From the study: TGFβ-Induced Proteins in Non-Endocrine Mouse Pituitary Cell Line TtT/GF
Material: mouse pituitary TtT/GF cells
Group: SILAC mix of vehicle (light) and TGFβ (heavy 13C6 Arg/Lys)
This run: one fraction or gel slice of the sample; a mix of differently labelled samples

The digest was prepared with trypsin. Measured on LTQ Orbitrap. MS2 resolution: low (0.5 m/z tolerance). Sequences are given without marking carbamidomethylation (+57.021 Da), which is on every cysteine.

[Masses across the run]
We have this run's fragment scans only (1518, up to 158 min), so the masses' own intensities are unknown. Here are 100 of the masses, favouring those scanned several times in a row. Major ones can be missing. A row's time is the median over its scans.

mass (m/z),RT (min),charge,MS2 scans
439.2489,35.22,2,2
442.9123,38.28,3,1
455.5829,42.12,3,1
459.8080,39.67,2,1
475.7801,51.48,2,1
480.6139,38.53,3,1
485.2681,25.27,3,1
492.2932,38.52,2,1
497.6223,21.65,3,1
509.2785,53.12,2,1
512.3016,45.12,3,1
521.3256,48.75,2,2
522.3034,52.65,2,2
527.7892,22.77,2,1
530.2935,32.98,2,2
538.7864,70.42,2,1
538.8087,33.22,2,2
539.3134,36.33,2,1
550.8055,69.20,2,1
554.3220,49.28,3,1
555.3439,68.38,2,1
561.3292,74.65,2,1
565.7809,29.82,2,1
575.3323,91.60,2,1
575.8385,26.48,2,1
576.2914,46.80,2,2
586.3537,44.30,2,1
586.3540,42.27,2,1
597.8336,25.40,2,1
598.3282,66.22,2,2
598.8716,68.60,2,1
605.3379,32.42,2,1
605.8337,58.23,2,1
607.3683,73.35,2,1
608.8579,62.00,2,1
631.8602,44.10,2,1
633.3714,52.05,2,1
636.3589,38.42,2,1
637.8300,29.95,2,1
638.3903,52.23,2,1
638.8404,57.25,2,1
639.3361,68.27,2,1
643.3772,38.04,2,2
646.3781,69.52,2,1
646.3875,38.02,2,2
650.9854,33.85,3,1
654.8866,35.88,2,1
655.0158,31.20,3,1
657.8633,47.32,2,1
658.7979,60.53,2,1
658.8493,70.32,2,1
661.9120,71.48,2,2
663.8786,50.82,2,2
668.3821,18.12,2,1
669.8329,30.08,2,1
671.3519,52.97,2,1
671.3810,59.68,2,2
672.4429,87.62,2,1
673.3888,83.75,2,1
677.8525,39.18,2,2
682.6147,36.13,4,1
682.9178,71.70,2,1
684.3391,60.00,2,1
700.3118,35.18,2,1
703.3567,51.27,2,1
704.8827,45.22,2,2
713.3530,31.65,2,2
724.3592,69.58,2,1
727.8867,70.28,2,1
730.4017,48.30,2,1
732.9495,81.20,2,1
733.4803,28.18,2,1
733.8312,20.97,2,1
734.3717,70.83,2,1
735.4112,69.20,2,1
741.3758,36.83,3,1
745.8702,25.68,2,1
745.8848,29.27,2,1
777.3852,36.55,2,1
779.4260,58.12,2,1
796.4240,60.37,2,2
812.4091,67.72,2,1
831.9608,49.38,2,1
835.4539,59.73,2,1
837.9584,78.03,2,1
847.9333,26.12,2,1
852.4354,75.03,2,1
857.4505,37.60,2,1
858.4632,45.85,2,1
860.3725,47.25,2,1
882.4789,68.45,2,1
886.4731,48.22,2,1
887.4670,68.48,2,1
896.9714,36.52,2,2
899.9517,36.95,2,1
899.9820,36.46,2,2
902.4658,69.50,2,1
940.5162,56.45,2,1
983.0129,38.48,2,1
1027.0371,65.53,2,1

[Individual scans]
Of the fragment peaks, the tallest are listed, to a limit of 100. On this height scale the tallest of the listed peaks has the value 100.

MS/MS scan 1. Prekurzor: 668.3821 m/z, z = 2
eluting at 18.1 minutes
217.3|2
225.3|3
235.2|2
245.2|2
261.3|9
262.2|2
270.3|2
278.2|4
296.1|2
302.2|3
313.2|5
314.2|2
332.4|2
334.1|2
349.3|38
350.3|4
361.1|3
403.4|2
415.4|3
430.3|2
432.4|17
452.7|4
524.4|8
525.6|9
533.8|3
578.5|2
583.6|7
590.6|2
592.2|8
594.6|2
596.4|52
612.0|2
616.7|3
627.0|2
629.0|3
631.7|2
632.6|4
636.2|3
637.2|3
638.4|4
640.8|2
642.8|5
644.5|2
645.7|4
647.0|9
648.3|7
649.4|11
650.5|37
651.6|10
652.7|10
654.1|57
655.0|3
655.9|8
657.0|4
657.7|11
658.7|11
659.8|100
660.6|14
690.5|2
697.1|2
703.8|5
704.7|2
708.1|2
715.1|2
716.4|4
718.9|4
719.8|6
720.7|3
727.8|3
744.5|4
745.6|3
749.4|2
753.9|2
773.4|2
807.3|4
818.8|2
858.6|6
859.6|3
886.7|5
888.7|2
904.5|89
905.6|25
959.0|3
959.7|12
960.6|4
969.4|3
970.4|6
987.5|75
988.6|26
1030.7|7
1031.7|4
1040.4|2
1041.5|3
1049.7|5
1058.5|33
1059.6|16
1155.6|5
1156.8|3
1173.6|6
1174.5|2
Fragment assignments: 278.2: y2; 349.3: y3; 904.5: y9; 432.4: b4; 744.5: b7; 858.6: b9; 987.5: b10; 1058.5: b11; 1155.6: b12; 415.4: b4-NH3; 970.4: b10-NH3; 1041.5: b11-NH3; 959.7: a10; 659.8: p-H2O++; 350.3: y3 isotope; 859.6: b9 isotope; 905.6: y9 isotope; 988.6: b10 isotope; 1059.6: b11 isotope; 1156.8: b12 isotope
Interpretation: LGVR(+6.02)PSQGGEAPR(+6.02), 0.99
From: Fibronectin (Fn1, P11276)

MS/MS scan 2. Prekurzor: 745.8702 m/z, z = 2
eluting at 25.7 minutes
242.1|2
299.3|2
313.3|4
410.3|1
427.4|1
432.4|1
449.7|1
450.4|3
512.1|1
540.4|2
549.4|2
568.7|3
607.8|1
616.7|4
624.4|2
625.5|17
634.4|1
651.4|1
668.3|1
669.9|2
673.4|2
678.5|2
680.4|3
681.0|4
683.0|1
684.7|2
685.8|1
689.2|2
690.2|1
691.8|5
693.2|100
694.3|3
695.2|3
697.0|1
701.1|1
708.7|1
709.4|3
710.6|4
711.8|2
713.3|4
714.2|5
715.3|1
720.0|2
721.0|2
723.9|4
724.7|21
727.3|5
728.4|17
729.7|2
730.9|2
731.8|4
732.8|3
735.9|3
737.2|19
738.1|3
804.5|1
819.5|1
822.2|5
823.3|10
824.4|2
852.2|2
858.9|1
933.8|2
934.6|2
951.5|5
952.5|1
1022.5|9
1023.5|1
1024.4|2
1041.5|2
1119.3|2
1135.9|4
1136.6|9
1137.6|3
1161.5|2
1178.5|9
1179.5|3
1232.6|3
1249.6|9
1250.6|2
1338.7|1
Fragment assignments: 313.3: y2; 450.4: y3; 549.4: y4; 709.4: y5; 823.3: y6; 951.5: y7; 1022.5: y8; 1136.6: y9; 1249.6: y10; 625.5: y10++; 242.1: b2; 1041.5: b9; 1178.5: b10; 1232.6: y10-NH3; 737.2: p-H2O++; 824.4: y6 isotope; 952.5: y7 isotope; 1137.6: y9 isotope; 1179.5: b10 isotope; 1250.6: y10 isotope
Interpretation: LQINAQNCVHCK(+6.02), 0.99
From: Electron transfer flavoprotein-ubiquinone oxidoreductase, mitochondrial (Etfdh, Q921G7)

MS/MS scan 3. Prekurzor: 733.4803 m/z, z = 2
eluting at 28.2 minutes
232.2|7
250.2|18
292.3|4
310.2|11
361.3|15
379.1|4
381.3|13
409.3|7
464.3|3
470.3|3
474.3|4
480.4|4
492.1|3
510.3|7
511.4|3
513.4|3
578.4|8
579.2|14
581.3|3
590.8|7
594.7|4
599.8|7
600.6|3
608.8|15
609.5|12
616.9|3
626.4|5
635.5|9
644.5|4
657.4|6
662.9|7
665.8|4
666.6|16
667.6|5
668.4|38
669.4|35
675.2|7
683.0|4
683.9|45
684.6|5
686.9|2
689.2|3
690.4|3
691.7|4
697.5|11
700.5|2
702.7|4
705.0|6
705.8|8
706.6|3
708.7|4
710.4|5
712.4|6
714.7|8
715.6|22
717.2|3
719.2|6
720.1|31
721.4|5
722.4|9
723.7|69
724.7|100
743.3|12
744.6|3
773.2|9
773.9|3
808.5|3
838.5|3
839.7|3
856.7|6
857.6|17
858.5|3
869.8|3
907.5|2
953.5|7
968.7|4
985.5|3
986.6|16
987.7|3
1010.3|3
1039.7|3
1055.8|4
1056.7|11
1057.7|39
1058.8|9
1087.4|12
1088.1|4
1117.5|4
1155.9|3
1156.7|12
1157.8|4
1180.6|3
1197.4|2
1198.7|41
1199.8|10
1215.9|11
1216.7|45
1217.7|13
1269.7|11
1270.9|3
Fragment assignments: 250.2: y2; 379.1: y3; 513.4: y4; 626.4: y5; 857.6: y7; 986.6: y8; 1057.7: y9; 1156.7: y10; 579.2: y10++; 1269.7: y11; 635.5: y11++; 683.9: y12++; 310.2: b3; 409.3: b4; 480.4: b5; 743.3: b7; 953.5: b9; 1216.7: b11; 232.2: y2-H2O; 361.3: y3-H2O; 1039.7: y9-H2O; 1198.7: b11-H2O; 381.3: a4; 724.7: p-H2O++; 858.5: y7 isotope; 987.7: y8 isotope; 1058.8: y9 isotope; 1157.8: y10 isotope; 1217.7: b11 isotope
Interpretation: VPLVAEK(+6.02)PLK(+6.02)EPK(+6.02), 0.99
From: Glycine--tRNA ligase (Gars1, Q9CZD3)

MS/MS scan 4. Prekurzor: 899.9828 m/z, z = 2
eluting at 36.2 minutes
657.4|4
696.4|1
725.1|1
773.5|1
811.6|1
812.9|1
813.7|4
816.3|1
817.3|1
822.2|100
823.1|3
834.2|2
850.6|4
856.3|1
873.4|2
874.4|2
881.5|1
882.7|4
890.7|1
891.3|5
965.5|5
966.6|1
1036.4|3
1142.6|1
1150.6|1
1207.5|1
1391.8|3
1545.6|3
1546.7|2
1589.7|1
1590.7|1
Fragment assignments: 657.4: y7; 965.5: y11; 1036.4: y12; 1391.8: y16; 1545.6: y18; 822.2: y19++; 850.6: y20++; 873.4: b11-H2O; 966.6: y11 isotope; 1546.7: y18 isotope
Interpretation: VGPPGPSGNAGPPGPPGPVGK(+6.02), 0.99
From: Collagen alpha-1(I) chain (Col1a1, P11087)

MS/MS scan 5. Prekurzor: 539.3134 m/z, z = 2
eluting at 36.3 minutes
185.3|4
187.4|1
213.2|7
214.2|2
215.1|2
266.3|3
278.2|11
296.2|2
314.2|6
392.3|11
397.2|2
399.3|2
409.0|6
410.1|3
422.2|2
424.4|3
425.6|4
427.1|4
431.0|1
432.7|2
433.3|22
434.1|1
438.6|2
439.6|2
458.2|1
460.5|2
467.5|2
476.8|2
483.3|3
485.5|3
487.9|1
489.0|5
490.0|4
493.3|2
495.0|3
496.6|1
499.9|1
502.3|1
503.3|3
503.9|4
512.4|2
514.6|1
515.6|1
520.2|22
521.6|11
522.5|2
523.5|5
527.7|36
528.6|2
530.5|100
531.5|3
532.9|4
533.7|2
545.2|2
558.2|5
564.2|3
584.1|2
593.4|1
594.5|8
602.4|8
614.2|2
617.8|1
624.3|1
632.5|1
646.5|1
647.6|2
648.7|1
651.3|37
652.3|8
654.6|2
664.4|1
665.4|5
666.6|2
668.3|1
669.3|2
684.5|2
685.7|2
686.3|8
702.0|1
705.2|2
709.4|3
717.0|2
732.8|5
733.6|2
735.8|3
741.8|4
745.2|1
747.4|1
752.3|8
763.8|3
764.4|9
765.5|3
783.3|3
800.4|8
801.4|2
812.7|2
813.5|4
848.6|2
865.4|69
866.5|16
Fragment assignments: 278.2: y2; 392.3: y3; 520.2: y4; 651.3: y5; 764.4: y6; 865.4: y7; 433.3: y7++; 213.2: b2; 314.2: b3; 558.2: b5; 686.3: b6; 800.4: b7; 503.3: y4-NH3; 296.2: b3-H2O; 783.3: b7-NH3; 530.5: p-H2O++; 652.3: y5 isotope; 765.5: y6 isotope; 801.4: b7 isotope; 866.5: y7 isotope
Interpretation: VITIMQNPR(+6.02), 0.99
From: Small ribosomal subunit protein uS13 (Rps18, P62270)

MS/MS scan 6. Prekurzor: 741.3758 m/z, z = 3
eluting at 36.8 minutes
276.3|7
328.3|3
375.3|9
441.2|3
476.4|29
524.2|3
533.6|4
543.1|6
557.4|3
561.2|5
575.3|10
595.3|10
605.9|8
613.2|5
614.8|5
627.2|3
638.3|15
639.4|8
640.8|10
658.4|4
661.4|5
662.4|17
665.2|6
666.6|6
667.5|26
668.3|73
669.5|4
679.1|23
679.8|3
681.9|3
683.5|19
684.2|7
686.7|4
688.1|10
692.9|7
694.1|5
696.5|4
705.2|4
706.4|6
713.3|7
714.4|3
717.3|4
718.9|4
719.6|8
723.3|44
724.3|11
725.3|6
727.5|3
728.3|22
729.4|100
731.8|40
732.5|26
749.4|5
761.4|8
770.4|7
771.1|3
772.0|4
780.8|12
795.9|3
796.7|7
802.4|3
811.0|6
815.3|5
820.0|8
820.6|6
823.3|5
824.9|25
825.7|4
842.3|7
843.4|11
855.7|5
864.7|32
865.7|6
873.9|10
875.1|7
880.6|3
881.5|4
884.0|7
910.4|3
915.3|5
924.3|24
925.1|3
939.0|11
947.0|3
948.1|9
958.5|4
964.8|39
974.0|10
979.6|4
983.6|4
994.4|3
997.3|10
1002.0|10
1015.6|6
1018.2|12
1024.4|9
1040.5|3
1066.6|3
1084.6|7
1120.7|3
Fragment assignments: 276.3: y2; 375.3: y3; 476.4: y4; 575.3: y5; 662.4: y6; 948.1: y21++; 328.3: b5; 683.5: b9; 1084.6: b14; 780.8: b20++; 824.9: b21++; 873.9: b22++; 924.3: b23++; 974.0: b24++; 1024.4: b25++; 732.5: y7-NH3; 723.3: b10-NH3; 605.9: b16-H2O++; 728.3: b19-H2O++; 724.3: b10-NH3 isotope
Interpretation: AAGGAGAQVGGSISSGSSASSVTVTR, 0.99
From: Prelamin-A/C (Lmna, P48678)

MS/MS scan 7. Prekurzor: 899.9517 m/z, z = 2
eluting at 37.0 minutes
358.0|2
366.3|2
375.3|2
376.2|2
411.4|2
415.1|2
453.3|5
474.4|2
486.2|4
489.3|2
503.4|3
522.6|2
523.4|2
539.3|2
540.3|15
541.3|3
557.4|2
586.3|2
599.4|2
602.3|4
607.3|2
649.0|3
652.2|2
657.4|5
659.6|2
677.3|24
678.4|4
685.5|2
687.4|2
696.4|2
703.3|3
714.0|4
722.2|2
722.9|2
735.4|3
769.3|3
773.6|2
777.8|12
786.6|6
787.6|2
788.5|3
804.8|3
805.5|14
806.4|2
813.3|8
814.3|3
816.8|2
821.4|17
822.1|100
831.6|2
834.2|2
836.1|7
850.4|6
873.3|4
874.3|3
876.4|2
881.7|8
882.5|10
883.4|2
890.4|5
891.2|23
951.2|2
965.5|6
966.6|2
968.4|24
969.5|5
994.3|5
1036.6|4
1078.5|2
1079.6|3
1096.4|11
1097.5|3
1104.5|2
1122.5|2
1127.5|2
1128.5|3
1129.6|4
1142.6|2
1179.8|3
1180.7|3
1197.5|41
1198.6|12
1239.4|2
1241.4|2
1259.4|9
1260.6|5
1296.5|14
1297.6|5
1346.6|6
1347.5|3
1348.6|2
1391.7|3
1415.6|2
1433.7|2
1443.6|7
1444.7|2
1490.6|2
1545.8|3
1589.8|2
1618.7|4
Fragment assignments: 366.3: y3; 453.3: y4; 540.3: y5; 677.3: y6; 805.5: y7; 968.4: y8; 1096.4: y9; 1197.5: y10; 1296.5: y11; 1443.6: y12; 602.3: b6; 703.3: b7; 994.3: b9; 1122.5: b10; 1259.4: b11; 1346.6: b12; 1433.7: b13; 1618.7: b15; 486.2: b5-NH3; 813.3: b8-H2O; 1104.5: b10-H2O; 777.8: y13-H2O++ or y13-NH3++; 891.2: p-H2O++; 541.3: y5 isotope; 678.4: y6 isotope; 806.4: y7 isotope; 969.5: y8 isotope; 1097.5: y9 isotope; 1198.6: y10 isotope; 1260.6: b11 isotope; 1297.6: y11 isotope; 1347.5: b12 isotope; 1444.7: y12 isotope
Interpretation: GAVQFVTQYQHSSGQR(+6.02), 0.99
From: Protein transport protein Sec23A (Sec23a, Q01405)

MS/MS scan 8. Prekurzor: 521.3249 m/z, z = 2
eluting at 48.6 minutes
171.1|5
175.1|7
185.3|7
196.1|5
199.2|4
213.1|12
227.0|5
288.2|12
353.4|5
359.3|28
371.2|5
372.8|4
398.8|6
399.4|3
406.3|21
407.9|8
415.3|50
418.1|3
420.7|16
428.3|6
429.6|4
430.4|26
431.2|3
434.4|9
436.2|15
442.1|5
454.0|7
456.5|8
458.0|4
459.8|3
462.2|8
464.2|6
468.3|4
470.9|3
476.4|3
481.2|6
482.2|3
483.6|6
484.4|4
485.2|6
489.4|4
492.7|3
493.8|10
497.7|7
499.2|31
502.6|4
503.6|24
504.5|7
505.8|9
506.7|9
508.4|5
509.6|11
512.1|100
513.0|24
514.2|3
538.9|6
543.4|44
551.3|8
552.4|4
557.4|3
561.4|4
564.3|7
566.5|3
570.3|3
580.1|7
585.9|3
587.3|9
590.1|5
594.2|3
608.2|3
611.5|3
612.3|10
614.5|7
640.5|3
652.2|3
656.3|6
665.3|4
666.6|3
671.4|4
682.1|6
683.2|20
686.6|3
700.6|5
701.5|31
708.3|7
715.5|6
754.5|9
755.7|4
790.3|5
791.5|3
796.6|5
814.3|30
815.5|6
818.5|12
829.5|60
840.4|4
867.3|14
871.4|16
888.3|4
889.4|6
Fragment assignments: 175.1: y1; 288.2: y2; 359.3: y3; 430.4: y4; 543.4: y5; 701.5: y7; 829.5: y8; 415.3: y8++; 213.1: b2; 428.3: b4; 499.2: b5; 612.3: b6; 754.5: b8; 867.3: b9; 481.2: b5-H2O; 665.3: b7-H2O; 512.1: p-H2O++; 431.2: y4 isotope; 755.7: b8 isotope
Interpretation: VLQSALAAIR, 0.99
From: Interleukin enhancer-binding factor 2 (Ilf2, Q9CXY6)

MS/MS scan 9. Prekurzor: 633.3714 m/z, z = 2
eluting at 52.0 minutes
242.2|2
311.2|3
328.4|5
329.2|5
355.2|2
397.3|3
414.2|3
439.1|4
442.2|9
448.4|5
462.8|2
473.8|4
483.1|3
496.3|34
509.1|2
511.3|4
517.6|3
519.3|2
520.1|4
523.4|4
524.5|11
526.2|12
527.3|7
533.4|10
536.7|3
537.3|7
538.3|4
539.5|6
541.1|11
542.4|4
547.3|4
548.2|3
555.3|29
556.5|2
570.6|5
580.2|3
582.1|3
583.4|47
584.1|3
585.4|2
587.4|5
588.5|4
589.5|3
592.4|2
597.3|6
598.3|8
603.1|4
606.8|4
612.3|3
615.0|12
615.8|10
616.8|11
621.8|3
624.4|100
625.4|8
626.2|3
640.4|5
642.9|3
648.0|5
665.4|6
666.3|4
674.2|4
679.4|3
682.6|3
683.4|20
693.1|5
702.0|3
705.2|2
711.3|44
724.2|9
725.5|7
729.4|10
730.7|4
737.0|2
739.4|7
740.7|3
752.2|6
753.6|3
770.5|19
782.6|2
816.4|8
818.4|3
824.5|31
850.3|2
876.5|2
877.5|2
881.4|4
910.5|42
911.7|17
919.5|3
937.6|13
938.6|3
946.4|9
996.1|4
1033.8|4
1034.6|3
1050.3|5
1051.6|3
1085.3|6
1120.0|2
Fragment assignments: 583.4: y5; 711.3: y6; 824.5: y7; 937.6: y8; 526.2: y9++; 442.2: b4; 555.3: b5; 683.4: b6; 919.5: y8-H2O; 311.2: b3-H2O; 537.3: b5-H2O; 665.4: b6-H2O; 624.4: p-H2O++; 556.5: b5 isotope; 938.6: y8 isotope
Interpretation: TNLLLQAHLSR, 0.98
From: U5 small nuclear ribonucleoprotein 200 kDa helicase (Snrnp200, Q6P4T2)

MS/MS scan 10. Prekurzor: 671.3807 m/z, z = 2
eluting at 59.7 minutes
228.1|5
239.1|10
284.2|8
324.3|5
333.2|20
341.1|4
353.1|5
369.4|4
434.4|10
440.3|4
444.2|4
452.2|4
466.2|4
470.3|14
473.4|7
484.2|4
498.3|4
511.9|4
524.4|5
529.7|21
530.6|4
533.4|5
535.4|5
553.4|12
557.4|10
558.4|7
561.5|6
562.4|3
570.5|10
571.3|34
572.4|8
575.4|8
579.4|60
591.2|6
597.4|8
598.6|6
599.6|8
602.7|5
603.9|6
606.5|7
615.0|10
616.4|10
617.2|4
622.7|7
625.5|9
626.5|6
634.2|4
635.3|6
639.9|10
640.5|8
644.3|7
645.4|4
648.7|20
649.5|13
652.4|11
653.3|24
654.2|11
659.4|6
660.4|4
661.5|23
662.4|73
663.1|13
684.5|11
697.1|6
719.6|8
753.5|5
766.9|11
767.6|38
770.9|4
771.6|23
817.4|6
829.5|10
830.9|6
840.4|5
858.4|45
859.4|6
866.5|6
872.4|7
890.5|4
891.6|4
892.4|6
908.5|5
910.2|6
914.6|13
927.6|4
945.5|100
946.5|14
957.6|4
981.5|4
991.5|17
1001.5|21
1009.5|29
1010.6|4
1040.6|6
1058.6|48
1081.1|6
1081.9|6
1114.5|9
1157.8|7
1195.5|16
Fragment assignments: 333.2: y2; 470.3: y3; 684.5: y5; 858.4: y7; 945.5: y8; 1058.6: y9; 1157.8: y10; 579.4: y10++; 615.0: y11++; 284.2: b3; 484.2: b5; 872.4: b9; 1009.5: b10; 1195.5: b11; 840.4: y7-H2O; 1040.6: y9-H2O; 991.5: b10-H2O; 369.4: a4; 553.4: b6-H2O or y4-H2O; 571.3: y4 or b6; 771.6: b8 or y6; 662.4: p-H2O++; 859.4: y7 isotope; 946.5: y8 isotope; 1010.6: b10 isotope
Interpretation: LAVLSSSLTHWK, 0.99
From: Ragulator complex protein LAMTOR1 (Lamtor1, Q9CQ22)

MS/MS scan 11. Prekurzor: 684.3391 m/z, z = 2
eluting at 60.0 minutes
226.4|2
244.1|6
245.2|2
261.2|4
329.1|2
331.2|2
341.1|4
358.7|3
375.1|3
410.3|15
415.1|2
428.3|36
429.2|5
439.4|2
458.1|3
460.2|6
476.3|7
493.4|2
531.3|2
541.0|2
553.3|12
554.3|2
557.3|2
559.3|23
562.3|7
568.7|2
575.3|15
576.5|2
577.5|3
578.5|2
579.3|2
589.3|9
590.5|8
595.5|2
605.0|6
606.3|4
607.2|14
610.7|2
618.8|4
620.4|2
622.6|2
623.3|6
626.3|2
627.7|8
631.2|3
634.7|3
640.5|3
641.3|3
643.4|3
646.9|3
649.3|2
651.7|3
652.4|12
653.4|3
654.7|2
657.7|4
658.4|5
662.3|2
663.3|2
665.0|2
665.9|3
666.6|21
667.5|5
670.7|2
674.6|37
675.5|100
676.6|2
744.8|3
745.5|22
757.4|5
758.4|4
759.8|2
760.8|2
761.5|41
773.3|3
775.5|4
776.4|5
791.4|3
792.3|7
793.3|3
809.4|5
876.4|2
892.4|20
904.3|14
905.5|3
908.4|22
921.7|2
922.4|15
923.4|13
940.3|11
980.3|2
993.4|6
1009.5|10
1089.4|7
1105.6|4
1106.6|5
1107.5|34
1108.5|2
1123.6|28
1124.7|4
Fragment assignments: 331.2: y3; 428.3: y4; 559.3: y5; 658.4: y6; 745.5: y7; 892.4: y8; 993.4: y9; 1107.5: y10; 261.2: b2; 375.1: b3; 476.3: b4; 623.3: b5; 809.4: b7; 940.3: b8; 410.3: y4-H2O; 641.3: y6-NH3; 791.4: b7-H2O; 792.3: b7-NH3; 922.4: b8-H2O; 1009.5: a9; 675.5: p-H2O++; 429.2: y4 isotope; 793.3: b7-NH3 isotope; 1108.5: y10 isotope
Interpretation: IM(+15.99)NTFSVMPSPK, 0.95
From: Tubulin beta-2A chain (Tubb2a, Q7TMM9) (or a close relative)

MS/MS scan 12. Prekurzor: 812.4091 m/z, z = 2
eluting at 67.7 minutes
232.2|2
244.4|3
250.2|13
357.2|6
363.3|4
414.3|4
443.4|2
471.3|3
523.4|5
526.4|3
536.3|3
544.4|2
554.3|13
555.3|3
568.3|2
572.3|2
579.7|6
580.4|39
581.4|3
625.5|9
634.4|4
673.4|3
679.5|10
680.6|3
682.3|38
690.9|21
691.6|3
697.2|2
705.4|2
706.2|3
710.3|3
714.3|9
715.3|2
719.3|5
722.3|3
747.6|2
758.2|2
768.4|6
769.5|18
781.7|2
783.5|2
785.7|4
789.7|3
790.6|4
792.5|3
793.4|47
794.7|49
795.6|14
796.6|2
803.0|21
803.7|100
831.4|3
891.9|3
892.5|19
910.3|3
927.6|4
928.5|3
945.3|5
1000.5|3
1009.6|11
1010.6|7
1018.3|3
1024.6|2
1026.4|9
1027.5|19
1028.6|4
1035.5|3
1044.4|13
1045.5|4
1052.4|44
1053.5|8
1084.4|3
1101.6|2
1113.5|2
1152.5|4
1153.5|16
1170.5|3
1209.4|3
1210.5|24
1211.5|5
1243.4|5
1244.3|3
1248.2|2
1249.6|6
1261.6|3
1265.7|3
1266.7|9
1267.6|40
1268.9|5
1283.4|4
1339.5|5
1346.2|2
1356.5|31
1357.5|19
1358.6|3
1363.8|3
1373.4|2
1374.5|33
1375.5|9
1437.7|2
Fragment assignments: 250.2: y2; 363.3: y3; 523.4: y4; 580.4: y5; 679.5: y6; 793.4: y7; 892.5: y8; 1052.4: y9; 1153.5: y10; 1210.5: y11; 1267.6: y12; 690.9: y13++; 1437.7: y14; 357.2: b3; 414.3: b4; 471.3: b5; 572.3: b6; 831.4: b8; 945.3: b9; 1044.4: b10; 1101.6: b11; 1261.6: b12; 1374.5: b13; 232.2: y2-H2O; 1035.5: y9-NH3; 1249.6: y12-H2O; 625.5: y12-H2O++; 554.3: b6-H2O; 714.3: b7-H2O; 1026.4: b10-H2O; 1027.5: b10-NH3; 1356.5: b13-H2O; 544.4: a6; 803.7: p-H2O++; 555.3: b6-H2O isotope; 581.4: y5 isotope; 680.6: y6 isotope; 715.3: b7-H2O isotope; 1028.6: b10-NH3 isotope; 1045.5: b10 isotope; 1053.5: y9 isotope; 1211.5: y11 isotope; 1357.5: b13-H2O isotope; 1375.5: b13 isotope
Interpretation: WGLGGTCVNVGCIPK(+6.02), 0.99
From: Thioredoxin reductase 1, cytoplasmic (Txnrd1, Q9JMH6) (or a close relative)

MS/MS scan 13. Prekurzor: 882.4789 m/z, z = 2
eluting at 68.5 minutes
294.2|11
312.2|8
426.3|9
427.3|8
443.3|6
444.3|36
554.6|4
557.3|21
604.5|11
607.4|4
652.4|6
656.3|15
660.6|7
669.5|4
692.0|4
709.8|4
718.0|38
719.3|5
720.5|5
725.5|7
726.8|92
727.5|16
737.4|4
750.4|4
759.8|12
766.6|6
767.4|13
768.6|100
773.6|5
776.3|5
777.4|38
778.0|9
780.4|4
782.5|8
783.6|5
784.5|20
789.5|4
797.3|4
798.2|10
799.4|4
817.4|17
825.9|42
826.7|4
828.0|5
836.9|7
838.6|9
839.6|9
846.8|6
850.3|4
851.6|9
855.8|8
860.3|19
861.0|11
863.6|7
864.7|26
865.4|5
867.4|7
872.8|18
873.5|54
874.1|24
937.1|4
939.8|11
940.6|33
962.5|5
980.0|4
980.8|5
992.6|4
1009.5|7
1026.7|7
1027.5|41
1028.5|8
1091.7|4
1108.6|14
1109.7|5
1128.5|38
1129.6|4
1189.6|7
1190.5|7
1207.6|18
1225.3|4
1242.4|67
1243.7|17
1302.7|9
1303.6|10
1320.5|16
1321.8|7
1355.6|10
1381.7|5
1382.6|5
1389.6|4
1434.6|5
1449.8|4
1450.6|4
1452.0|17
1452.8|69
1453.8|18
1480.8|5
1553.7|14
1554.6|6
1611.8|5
Fragment assignments: 444.3: y3; 557.3: y4; 656.3: y5; 784.5: y6; 940.6: y8; 1027.5: y9; 1128.5: y10; 1242.4: y11; 1355.6: y12; 1452.8: y13; 726.8: y13++; 1553.7: y14; 777.4: y14++; 825.9: y15++; 312.2: b3; 737.4: b7; 1108.6: b11; 1207.6: b12; 1320.5: b13; 1480.8: b14; 1611.8: b15; 426.3: y3-H2O; 767.4: y6-NH3; 865.4: y7-H2O; 1009.5: y9-H2O; 718.0: y13-H2O++; 768.6: y14-H2O++; 294.2: b3-H2O; 720.5: b7-NH3; 863.6: b9-H2O; 962.5: b10-H2O; 1189.6: b12-H2O; 1302.7: b13-H2O; 1303.6: b13-NH3; 873.5: p-H2O++; 1028.5: y9 isotope; 1109.7: b11 isotope; 1129.6: y10 isotope; 1453.8: y13 isotope; 1554.6: y14 isotope
Interpretation: IPTPLNTSGVQVICMK(+6.02), 0.99
From: AP-2 complex subunit mu (Ap2m1, P84091)

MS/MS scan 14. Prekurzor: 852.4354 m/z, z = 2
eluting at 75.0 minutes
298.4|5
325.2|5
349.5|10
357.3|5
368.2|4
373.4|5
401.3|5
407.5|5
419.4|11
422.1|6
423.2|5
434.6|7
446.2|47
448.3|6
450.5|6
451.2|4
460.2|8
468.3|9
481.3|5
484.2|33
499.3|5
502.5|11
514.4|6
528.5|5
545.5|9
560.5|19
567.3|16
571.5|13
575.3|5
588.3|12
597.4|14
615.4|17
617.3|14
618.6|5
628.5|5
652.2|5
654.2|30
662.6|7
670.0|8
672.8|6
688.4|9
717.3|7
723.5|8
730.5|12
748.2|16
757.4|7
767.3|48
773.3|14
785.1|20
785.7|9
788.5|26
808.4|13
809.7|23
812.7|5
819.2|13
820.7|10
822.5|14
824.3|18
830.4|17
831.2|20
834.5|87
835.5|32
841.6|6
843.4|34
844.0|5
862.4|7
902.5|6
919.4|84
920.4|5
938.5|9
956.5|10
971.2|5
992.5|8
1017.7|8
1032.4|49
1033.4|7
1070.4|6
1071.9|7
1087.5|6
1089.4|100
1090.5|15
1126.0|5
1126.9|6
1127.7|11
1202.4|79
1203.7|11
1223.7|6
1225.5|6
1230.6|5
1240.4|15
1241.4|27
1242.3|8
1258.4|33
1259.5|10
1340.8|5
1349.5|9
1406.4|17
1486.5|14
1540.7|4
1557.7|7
Fragment assignments: 446.2: y4; 617.3: y6; 748.2: y7; 862.4: y8; 919.4: y9; 460.2: y9++; 1032.4: y10; 1089.4: y11; 1202.4: y12; 1349.5: y13; 1406.4: y14; 615.4: b6; 956.5: b10; 1087.5: b11; 1258.4: b13; 1486.5: b15; 1557.7: b16; 484.2: b5-H2O; 597.4: b6-H2O; 654.2: b7-H2O; 767.3: b8-H2O; 824.3: b9-H2O; 938.5: b10-H2O; 1070.4: b11-NH3; 1240.4: b13-H2O; 1241.4: b13-NH3; 1540.7: b16-NH3; 757.4: a8; 843.4: p-H2O++; 920.4: y9 isotope; 1033.4: y10 isotope; 1090.5: y11 isotope; 1242.3: b13-NH3 isotope; 1259.5: b13 isotope
Interpretation: TPVGFIGLGNMGNPMAK, 0.99
From: 3-hydroxyisobutyrate dehydrogenase, mitochondrial (Hibadh, Q99L13)

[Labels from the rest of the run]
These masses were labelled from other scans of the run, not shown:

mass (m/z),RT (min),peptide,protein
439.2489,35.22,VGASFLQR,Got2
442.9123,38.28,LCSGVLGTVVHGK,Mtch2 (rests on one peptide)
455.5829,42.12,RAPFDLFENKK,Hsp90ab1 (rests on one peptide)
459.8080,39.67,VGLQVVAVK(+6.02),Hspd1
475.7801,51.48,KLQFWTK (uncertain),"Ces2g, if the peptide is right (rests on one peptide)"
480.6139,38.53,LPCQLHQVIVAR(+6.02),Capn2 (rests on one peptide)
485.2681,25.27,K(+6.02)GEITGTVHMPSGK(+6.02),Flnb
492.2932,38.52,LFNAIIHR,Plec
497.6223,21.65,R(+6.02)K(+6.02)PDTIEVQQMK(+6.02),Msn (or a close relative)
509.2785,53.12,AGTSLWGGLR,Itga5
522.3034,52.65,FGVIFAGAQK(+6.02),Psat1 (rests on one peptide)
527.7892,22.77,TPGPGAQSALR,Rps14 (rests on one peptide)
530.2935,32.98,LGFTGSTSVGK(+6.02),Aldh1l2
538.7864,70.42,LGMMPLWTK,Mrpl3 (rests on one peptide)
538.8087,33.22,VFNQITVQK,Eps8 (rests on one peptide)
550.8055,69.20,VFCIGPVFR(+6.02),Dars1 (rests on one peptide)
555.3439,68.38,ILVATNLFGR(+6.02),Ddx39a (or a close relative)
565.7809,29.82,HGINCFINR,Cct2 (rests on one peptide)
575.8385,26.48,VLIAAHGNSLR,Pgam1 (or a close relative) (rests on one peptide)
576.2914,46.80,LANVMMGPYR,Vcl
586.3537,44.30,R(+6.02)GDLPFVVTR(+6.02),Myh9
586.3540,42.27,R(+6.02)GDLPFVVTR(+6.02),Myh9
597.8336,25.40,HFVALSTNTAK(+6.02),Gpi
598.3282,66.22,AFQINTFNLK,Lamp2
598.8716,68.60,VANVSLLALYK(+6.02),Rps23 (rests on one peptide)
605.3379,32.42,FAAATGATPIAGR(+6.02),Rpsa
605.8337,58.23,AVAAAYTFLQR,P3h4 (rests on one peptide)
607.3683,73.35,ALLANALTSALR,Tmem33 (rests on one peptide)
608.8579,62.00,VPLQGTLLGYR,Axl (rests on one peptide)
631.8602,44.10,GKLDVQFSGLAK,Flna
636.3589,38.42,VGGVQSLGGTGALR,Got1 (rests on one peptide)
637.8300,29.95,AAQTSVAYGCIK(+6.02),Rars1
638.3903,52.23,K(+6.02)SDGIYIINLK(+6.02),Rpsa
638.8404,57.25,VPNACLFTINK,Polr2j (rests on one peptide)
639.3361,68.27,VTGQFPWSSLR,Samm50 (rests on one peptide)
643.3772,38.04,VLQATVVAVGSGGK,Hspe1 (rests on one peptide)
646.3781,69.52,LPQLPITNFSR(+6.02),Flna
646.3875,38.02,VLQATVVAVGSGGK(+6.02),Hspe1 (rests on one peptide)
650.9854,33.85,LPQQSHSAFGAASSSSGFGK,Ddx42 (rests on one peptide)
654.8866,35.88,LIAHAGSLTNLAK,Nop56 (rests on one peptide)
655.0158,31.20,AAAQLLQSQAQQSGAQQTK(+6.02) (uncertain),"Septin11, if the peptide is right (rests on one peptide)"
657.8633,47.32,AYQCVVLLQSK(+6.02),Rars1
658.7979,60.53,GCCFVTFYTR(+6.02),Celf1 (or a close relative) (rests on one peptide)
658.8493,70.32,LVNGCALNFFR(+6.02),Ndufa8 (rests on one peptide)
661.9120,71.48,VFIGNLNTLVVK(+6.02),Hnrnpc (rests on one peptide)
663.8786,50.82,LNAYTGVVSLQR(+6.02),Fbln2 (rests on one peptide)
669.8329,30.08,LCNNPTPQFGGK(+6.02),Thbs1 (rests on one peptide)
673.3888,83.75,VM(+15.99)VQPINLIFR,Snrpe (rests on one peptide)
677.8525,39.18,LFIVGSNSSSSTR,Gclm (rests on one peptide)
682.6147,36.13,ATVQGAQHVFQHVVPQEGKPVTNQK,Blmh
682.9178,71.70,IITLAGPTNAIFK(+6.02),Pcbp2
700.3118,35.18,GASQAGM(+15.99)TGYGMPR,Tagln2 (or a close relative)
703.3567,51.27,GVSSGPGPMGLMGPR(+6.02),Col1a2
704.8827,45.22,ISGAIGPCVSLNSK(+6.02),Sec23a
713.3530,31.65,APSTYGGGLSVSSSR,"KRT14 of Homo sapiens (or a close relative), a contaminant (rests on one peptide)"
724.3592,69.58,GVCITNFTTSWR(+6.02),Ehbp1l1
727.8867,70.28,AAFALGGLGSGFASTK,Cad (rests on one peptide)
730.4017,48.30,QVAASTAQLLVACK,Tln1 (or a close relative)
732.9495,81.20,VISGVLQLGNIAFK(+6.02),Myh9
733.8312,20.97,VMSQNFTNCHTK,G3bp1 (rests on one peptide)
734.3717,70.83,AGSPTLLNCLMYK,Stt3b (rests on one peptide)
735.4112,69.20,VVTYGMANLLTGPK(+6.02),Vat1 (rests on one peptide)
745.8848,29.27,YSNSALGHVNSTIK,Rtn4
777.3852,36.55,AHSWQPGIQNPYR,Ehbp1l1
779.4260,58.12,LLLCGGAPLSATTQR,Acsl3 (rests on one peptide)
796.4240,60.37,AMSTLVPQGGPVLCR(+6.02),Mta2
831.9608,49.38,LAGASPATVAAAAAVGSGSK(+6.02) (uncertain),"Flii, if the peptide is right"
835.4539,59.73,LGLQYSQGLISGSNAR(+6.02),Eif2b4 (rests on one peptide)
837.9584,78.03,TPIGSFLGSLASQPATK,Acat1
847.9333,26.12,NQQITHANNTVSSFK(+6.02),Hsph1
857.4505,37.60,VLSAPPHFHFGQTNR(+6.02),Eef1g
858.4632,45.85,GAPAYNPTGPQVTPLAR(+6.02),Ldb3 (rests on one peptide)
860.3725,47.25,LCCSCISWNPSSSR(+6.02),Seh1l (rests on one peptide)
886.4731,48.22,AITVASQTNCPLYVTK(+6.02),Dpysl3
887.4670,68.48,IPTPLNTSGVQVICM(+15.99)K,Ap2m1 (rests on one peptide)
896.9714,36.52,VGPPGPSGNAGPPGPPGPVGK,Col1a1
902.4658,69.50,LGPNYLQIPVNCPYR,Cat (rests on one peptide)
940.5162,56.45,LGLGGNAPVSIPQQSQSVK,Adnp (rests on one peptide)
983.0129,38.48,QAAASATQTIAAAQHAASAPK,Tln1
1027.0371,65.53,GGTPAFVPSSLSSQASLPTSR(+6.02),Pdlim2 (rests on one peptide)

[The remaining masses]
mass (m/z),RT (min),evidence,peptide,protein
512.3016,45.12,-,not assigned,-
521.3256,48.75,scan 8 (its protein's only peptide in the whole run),VLQSALAAIR,Ilf2 (rests on one peptide)
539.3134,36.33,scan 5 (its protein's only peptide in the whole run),VITIMQNPR(+6.02),Rps18 (rests on one peptide)
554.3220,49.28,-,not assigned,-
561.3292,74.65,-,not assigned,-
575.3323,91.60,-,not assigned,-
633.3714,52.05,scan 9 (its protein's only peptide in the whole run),TNLLLQAHLSR,Snrnp200 (rests on one peptide)
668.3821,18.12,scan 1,LGVR(+6.02)PSQGGEAPR(+6.02),Fn1
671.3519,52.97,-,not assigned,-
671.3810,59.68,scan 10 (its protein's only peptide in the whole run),LAVLSSSLTHWK,Lamtor1 (rests on one peptide)
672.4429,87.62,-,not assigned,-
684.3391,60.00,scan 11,IM(+15.99)NTFSVMPSPK,Tubb2a (or a close relative)
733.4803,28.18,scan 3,VPLVAEK(+6.02)PLK(+6.02)EPK(+6.02),Gars1
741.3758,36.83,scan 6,AAGGAGAQVGGSISSGSSASSVTVTR,Lmna
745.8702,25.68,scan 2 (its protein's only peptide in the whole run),LQINAQNCVHCK(+6.02),Etfdh (rests on one peptide)
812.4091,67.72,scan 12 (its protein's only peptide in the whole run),WGLGGTCVNVGCIPK(+6.02),Txnrd1 (or a close relative) (rests on one peptide)
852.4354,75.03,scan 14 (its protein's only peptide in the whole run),TPVGFIGLGNMGNPMAK,Hibadh (rests on one peptide)
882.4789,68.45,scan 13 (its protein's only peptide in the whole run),IPTPLNTSGVQVICMK(+6.02),Ap2m1 (rests on one peptide)
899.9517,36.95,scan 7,GAVQFVTQYQHSSGQR(+6.02),Sec23a
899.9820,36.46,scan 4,VGPPGPSGNAGPPGPPGPVGK(+6.02),Col1a1

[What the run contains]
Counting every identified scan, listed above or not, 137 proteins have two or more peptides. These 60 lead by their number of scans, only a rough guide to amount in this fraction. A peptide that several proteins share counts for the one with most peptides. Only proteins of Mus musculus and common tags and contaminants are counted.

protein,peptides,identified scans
"Filamin-A (Flna, Q8BTM8)",15,30
"Fibronectin (Fn1, P11276)",9,22
"Elongation factor 1-alpha 1 (Eef1a1, P10126) (or a close relative)",2,15
"Glyceraldehyde-3-phosphate dehydrogenase (Gapdh, P16858)",3,14
"Plectin (Plec, Q9QXS1)",9,12
"Vinculin (Vcl, Q64727)",4,12
"Filamin-B (Flnb, Q80X90)",5,11
"Alpha-actinin-4 (Actn4, P57780)",4,11
"Talin-1 (Tln1, P26039)",6,10
"Collagen alpha-1(I) chain (Col1a1, P11087)",4,10
"Pyruvate kinase PKM (Pkm, P52480)",3,10
"Transgelin-2 (Tagln2, Q9WVA4)",4,9
"Ras GTPase-activating-like protein IQGAP1 (Iqgap1, Q9JKF1)",6,8
"Malate dehydrogenase, mitochondrial (Mdh2, P08249)",4,8
"Myosin-9 (Myh9, Q8VDD5)",4,8
"Tubulin beta-2A chain (Tubb2a, Q7TMM9) (or a close relative)",2,8
"Bifunctional glutamate/proline--tRNA ligase (Eprs1, Q8CGC7)",4,7
"Collagen alpha-2(I) chain (Col1a2, Q01149)",4,7
"Spectrin alpha chain, non-erythrocytic 1 (Sptan1, P16546)",4,7
"Prelamin-A/C (Lmna, P48678)",3,7
"Elongation factor 2 (Eef2, P58252)",3,7
"Histone H2A type 1-B (H2ac4, C0HKE1) (or a close relative)",2,7
"Integrin alpha-5 (Itga5, P11688)",4,6
"AHNAK nucleoprotein (Ahnak, E9Q616)",4,6
"Glycine--tRNA ligase (Gars1, Q9CZD3)",3,6
"Myb-binding protein 1A (Mybbp1a, Q7TPV4)",3,6
"Protein transport protein Sec23A (Sec23a, Q01405)",3,6
"Elongation factor 1-gamma (Eef1g, Q9D8N0)",3,6
"Heterogeneous nuclear ribonucleoprotein L (Hnrnpl, Q8R081)",2,6
"Caldesmon 1 (Cald1, E9QA15)",2,6
"Filamin-C (Flnc, Q8VHX6)",4,5
"Mitochondrial 10-formyltetrahydrofolate dehydrogenase (Aldh1l2, Q8K009)",4,5
"Aspartate aminotransferase, mitochondrial (Got2, P05202)",3,5
"Tripeptidyl-peptidase 2 (Tpp2, Q64514)",3,5
"Myoferlin (Myof, Q69ZN7)",3,5
"Transitional endoplasmic reticulum ATPase (Vcp, Q01853)",3,5
"Peroxisomal multifunctional enzyme type 2 (Hsd17b4, P51660)",3,5
"D-3-phosphoglycerate dehydrogenase (Phgdh, Q61753)",3,5
"Clathrin heavy chain 1 (Cltc, Q68FD5)",3,5
"Heterogeneous nuclear ribonucleoprotein K (Hnrnpk, P61979)",2,5
"Solute carrier family 25 member 3 (Slc25a3, Q8VEM8)",2,5
"rRNA 2'-O-methyltransferase fibrillarin (Fbl, P35550)",2,5
"Aldehyde dehydrogenase, mitochondrial (Aldh2, P47738)",2,5
"Large ribosomal subunit protein uL4 (Rpl4, Q9D8E6)",3,4
"Protein disulfide-isomerase A3 (Pdia3, P27773)",3,4
"Arginine--tRNA ligase, cytoplasmic (Rars1, Q9D0I9)",3,4
"Host cell factor 1 (Hcfc1, Q61191)",3,4
"Hypoxia up-regulated protein 1 (Hyou1, Q9JKR6)",3,4
"Acetyl-CoA acetyltransferase, mitochondrial (Acat1, Q8QZT1)",3,4
"Treacle protein (Tcof1, O08784)",3,4
"UDP-glucose 6-dehydrogenase (Ugdh, O70475)",3,4
"Ribosomal L1 domain-containing protein 1 (Rsl1d1, Q8BVY0)",3,4
"Small ribosomal subunit protein uS2 (Rpsa, P14206)",3,4
"Fibrillin-1 (Fbn1, Q61554)",3,4
"V-type proton ATPase catalytic subunit A (Atp6v1a, P50516)",3,4
"Transcription intermediary factor 1-beta (Trim28, Q62318)",2,4
"Serine/arginine repetitive matrix protein 2 (Srrm2, Q8BTI8)",2,4
"Lysosome-associated membrane glycoprotein 2 (Lamp2, P17047)",2,4
"Large ribosomal subunit protein eL14 (Rpl14, Q9CR57)",2,4
"Non-POU domain-containing octamer-binding protein (Nono, Q99K48)",2,4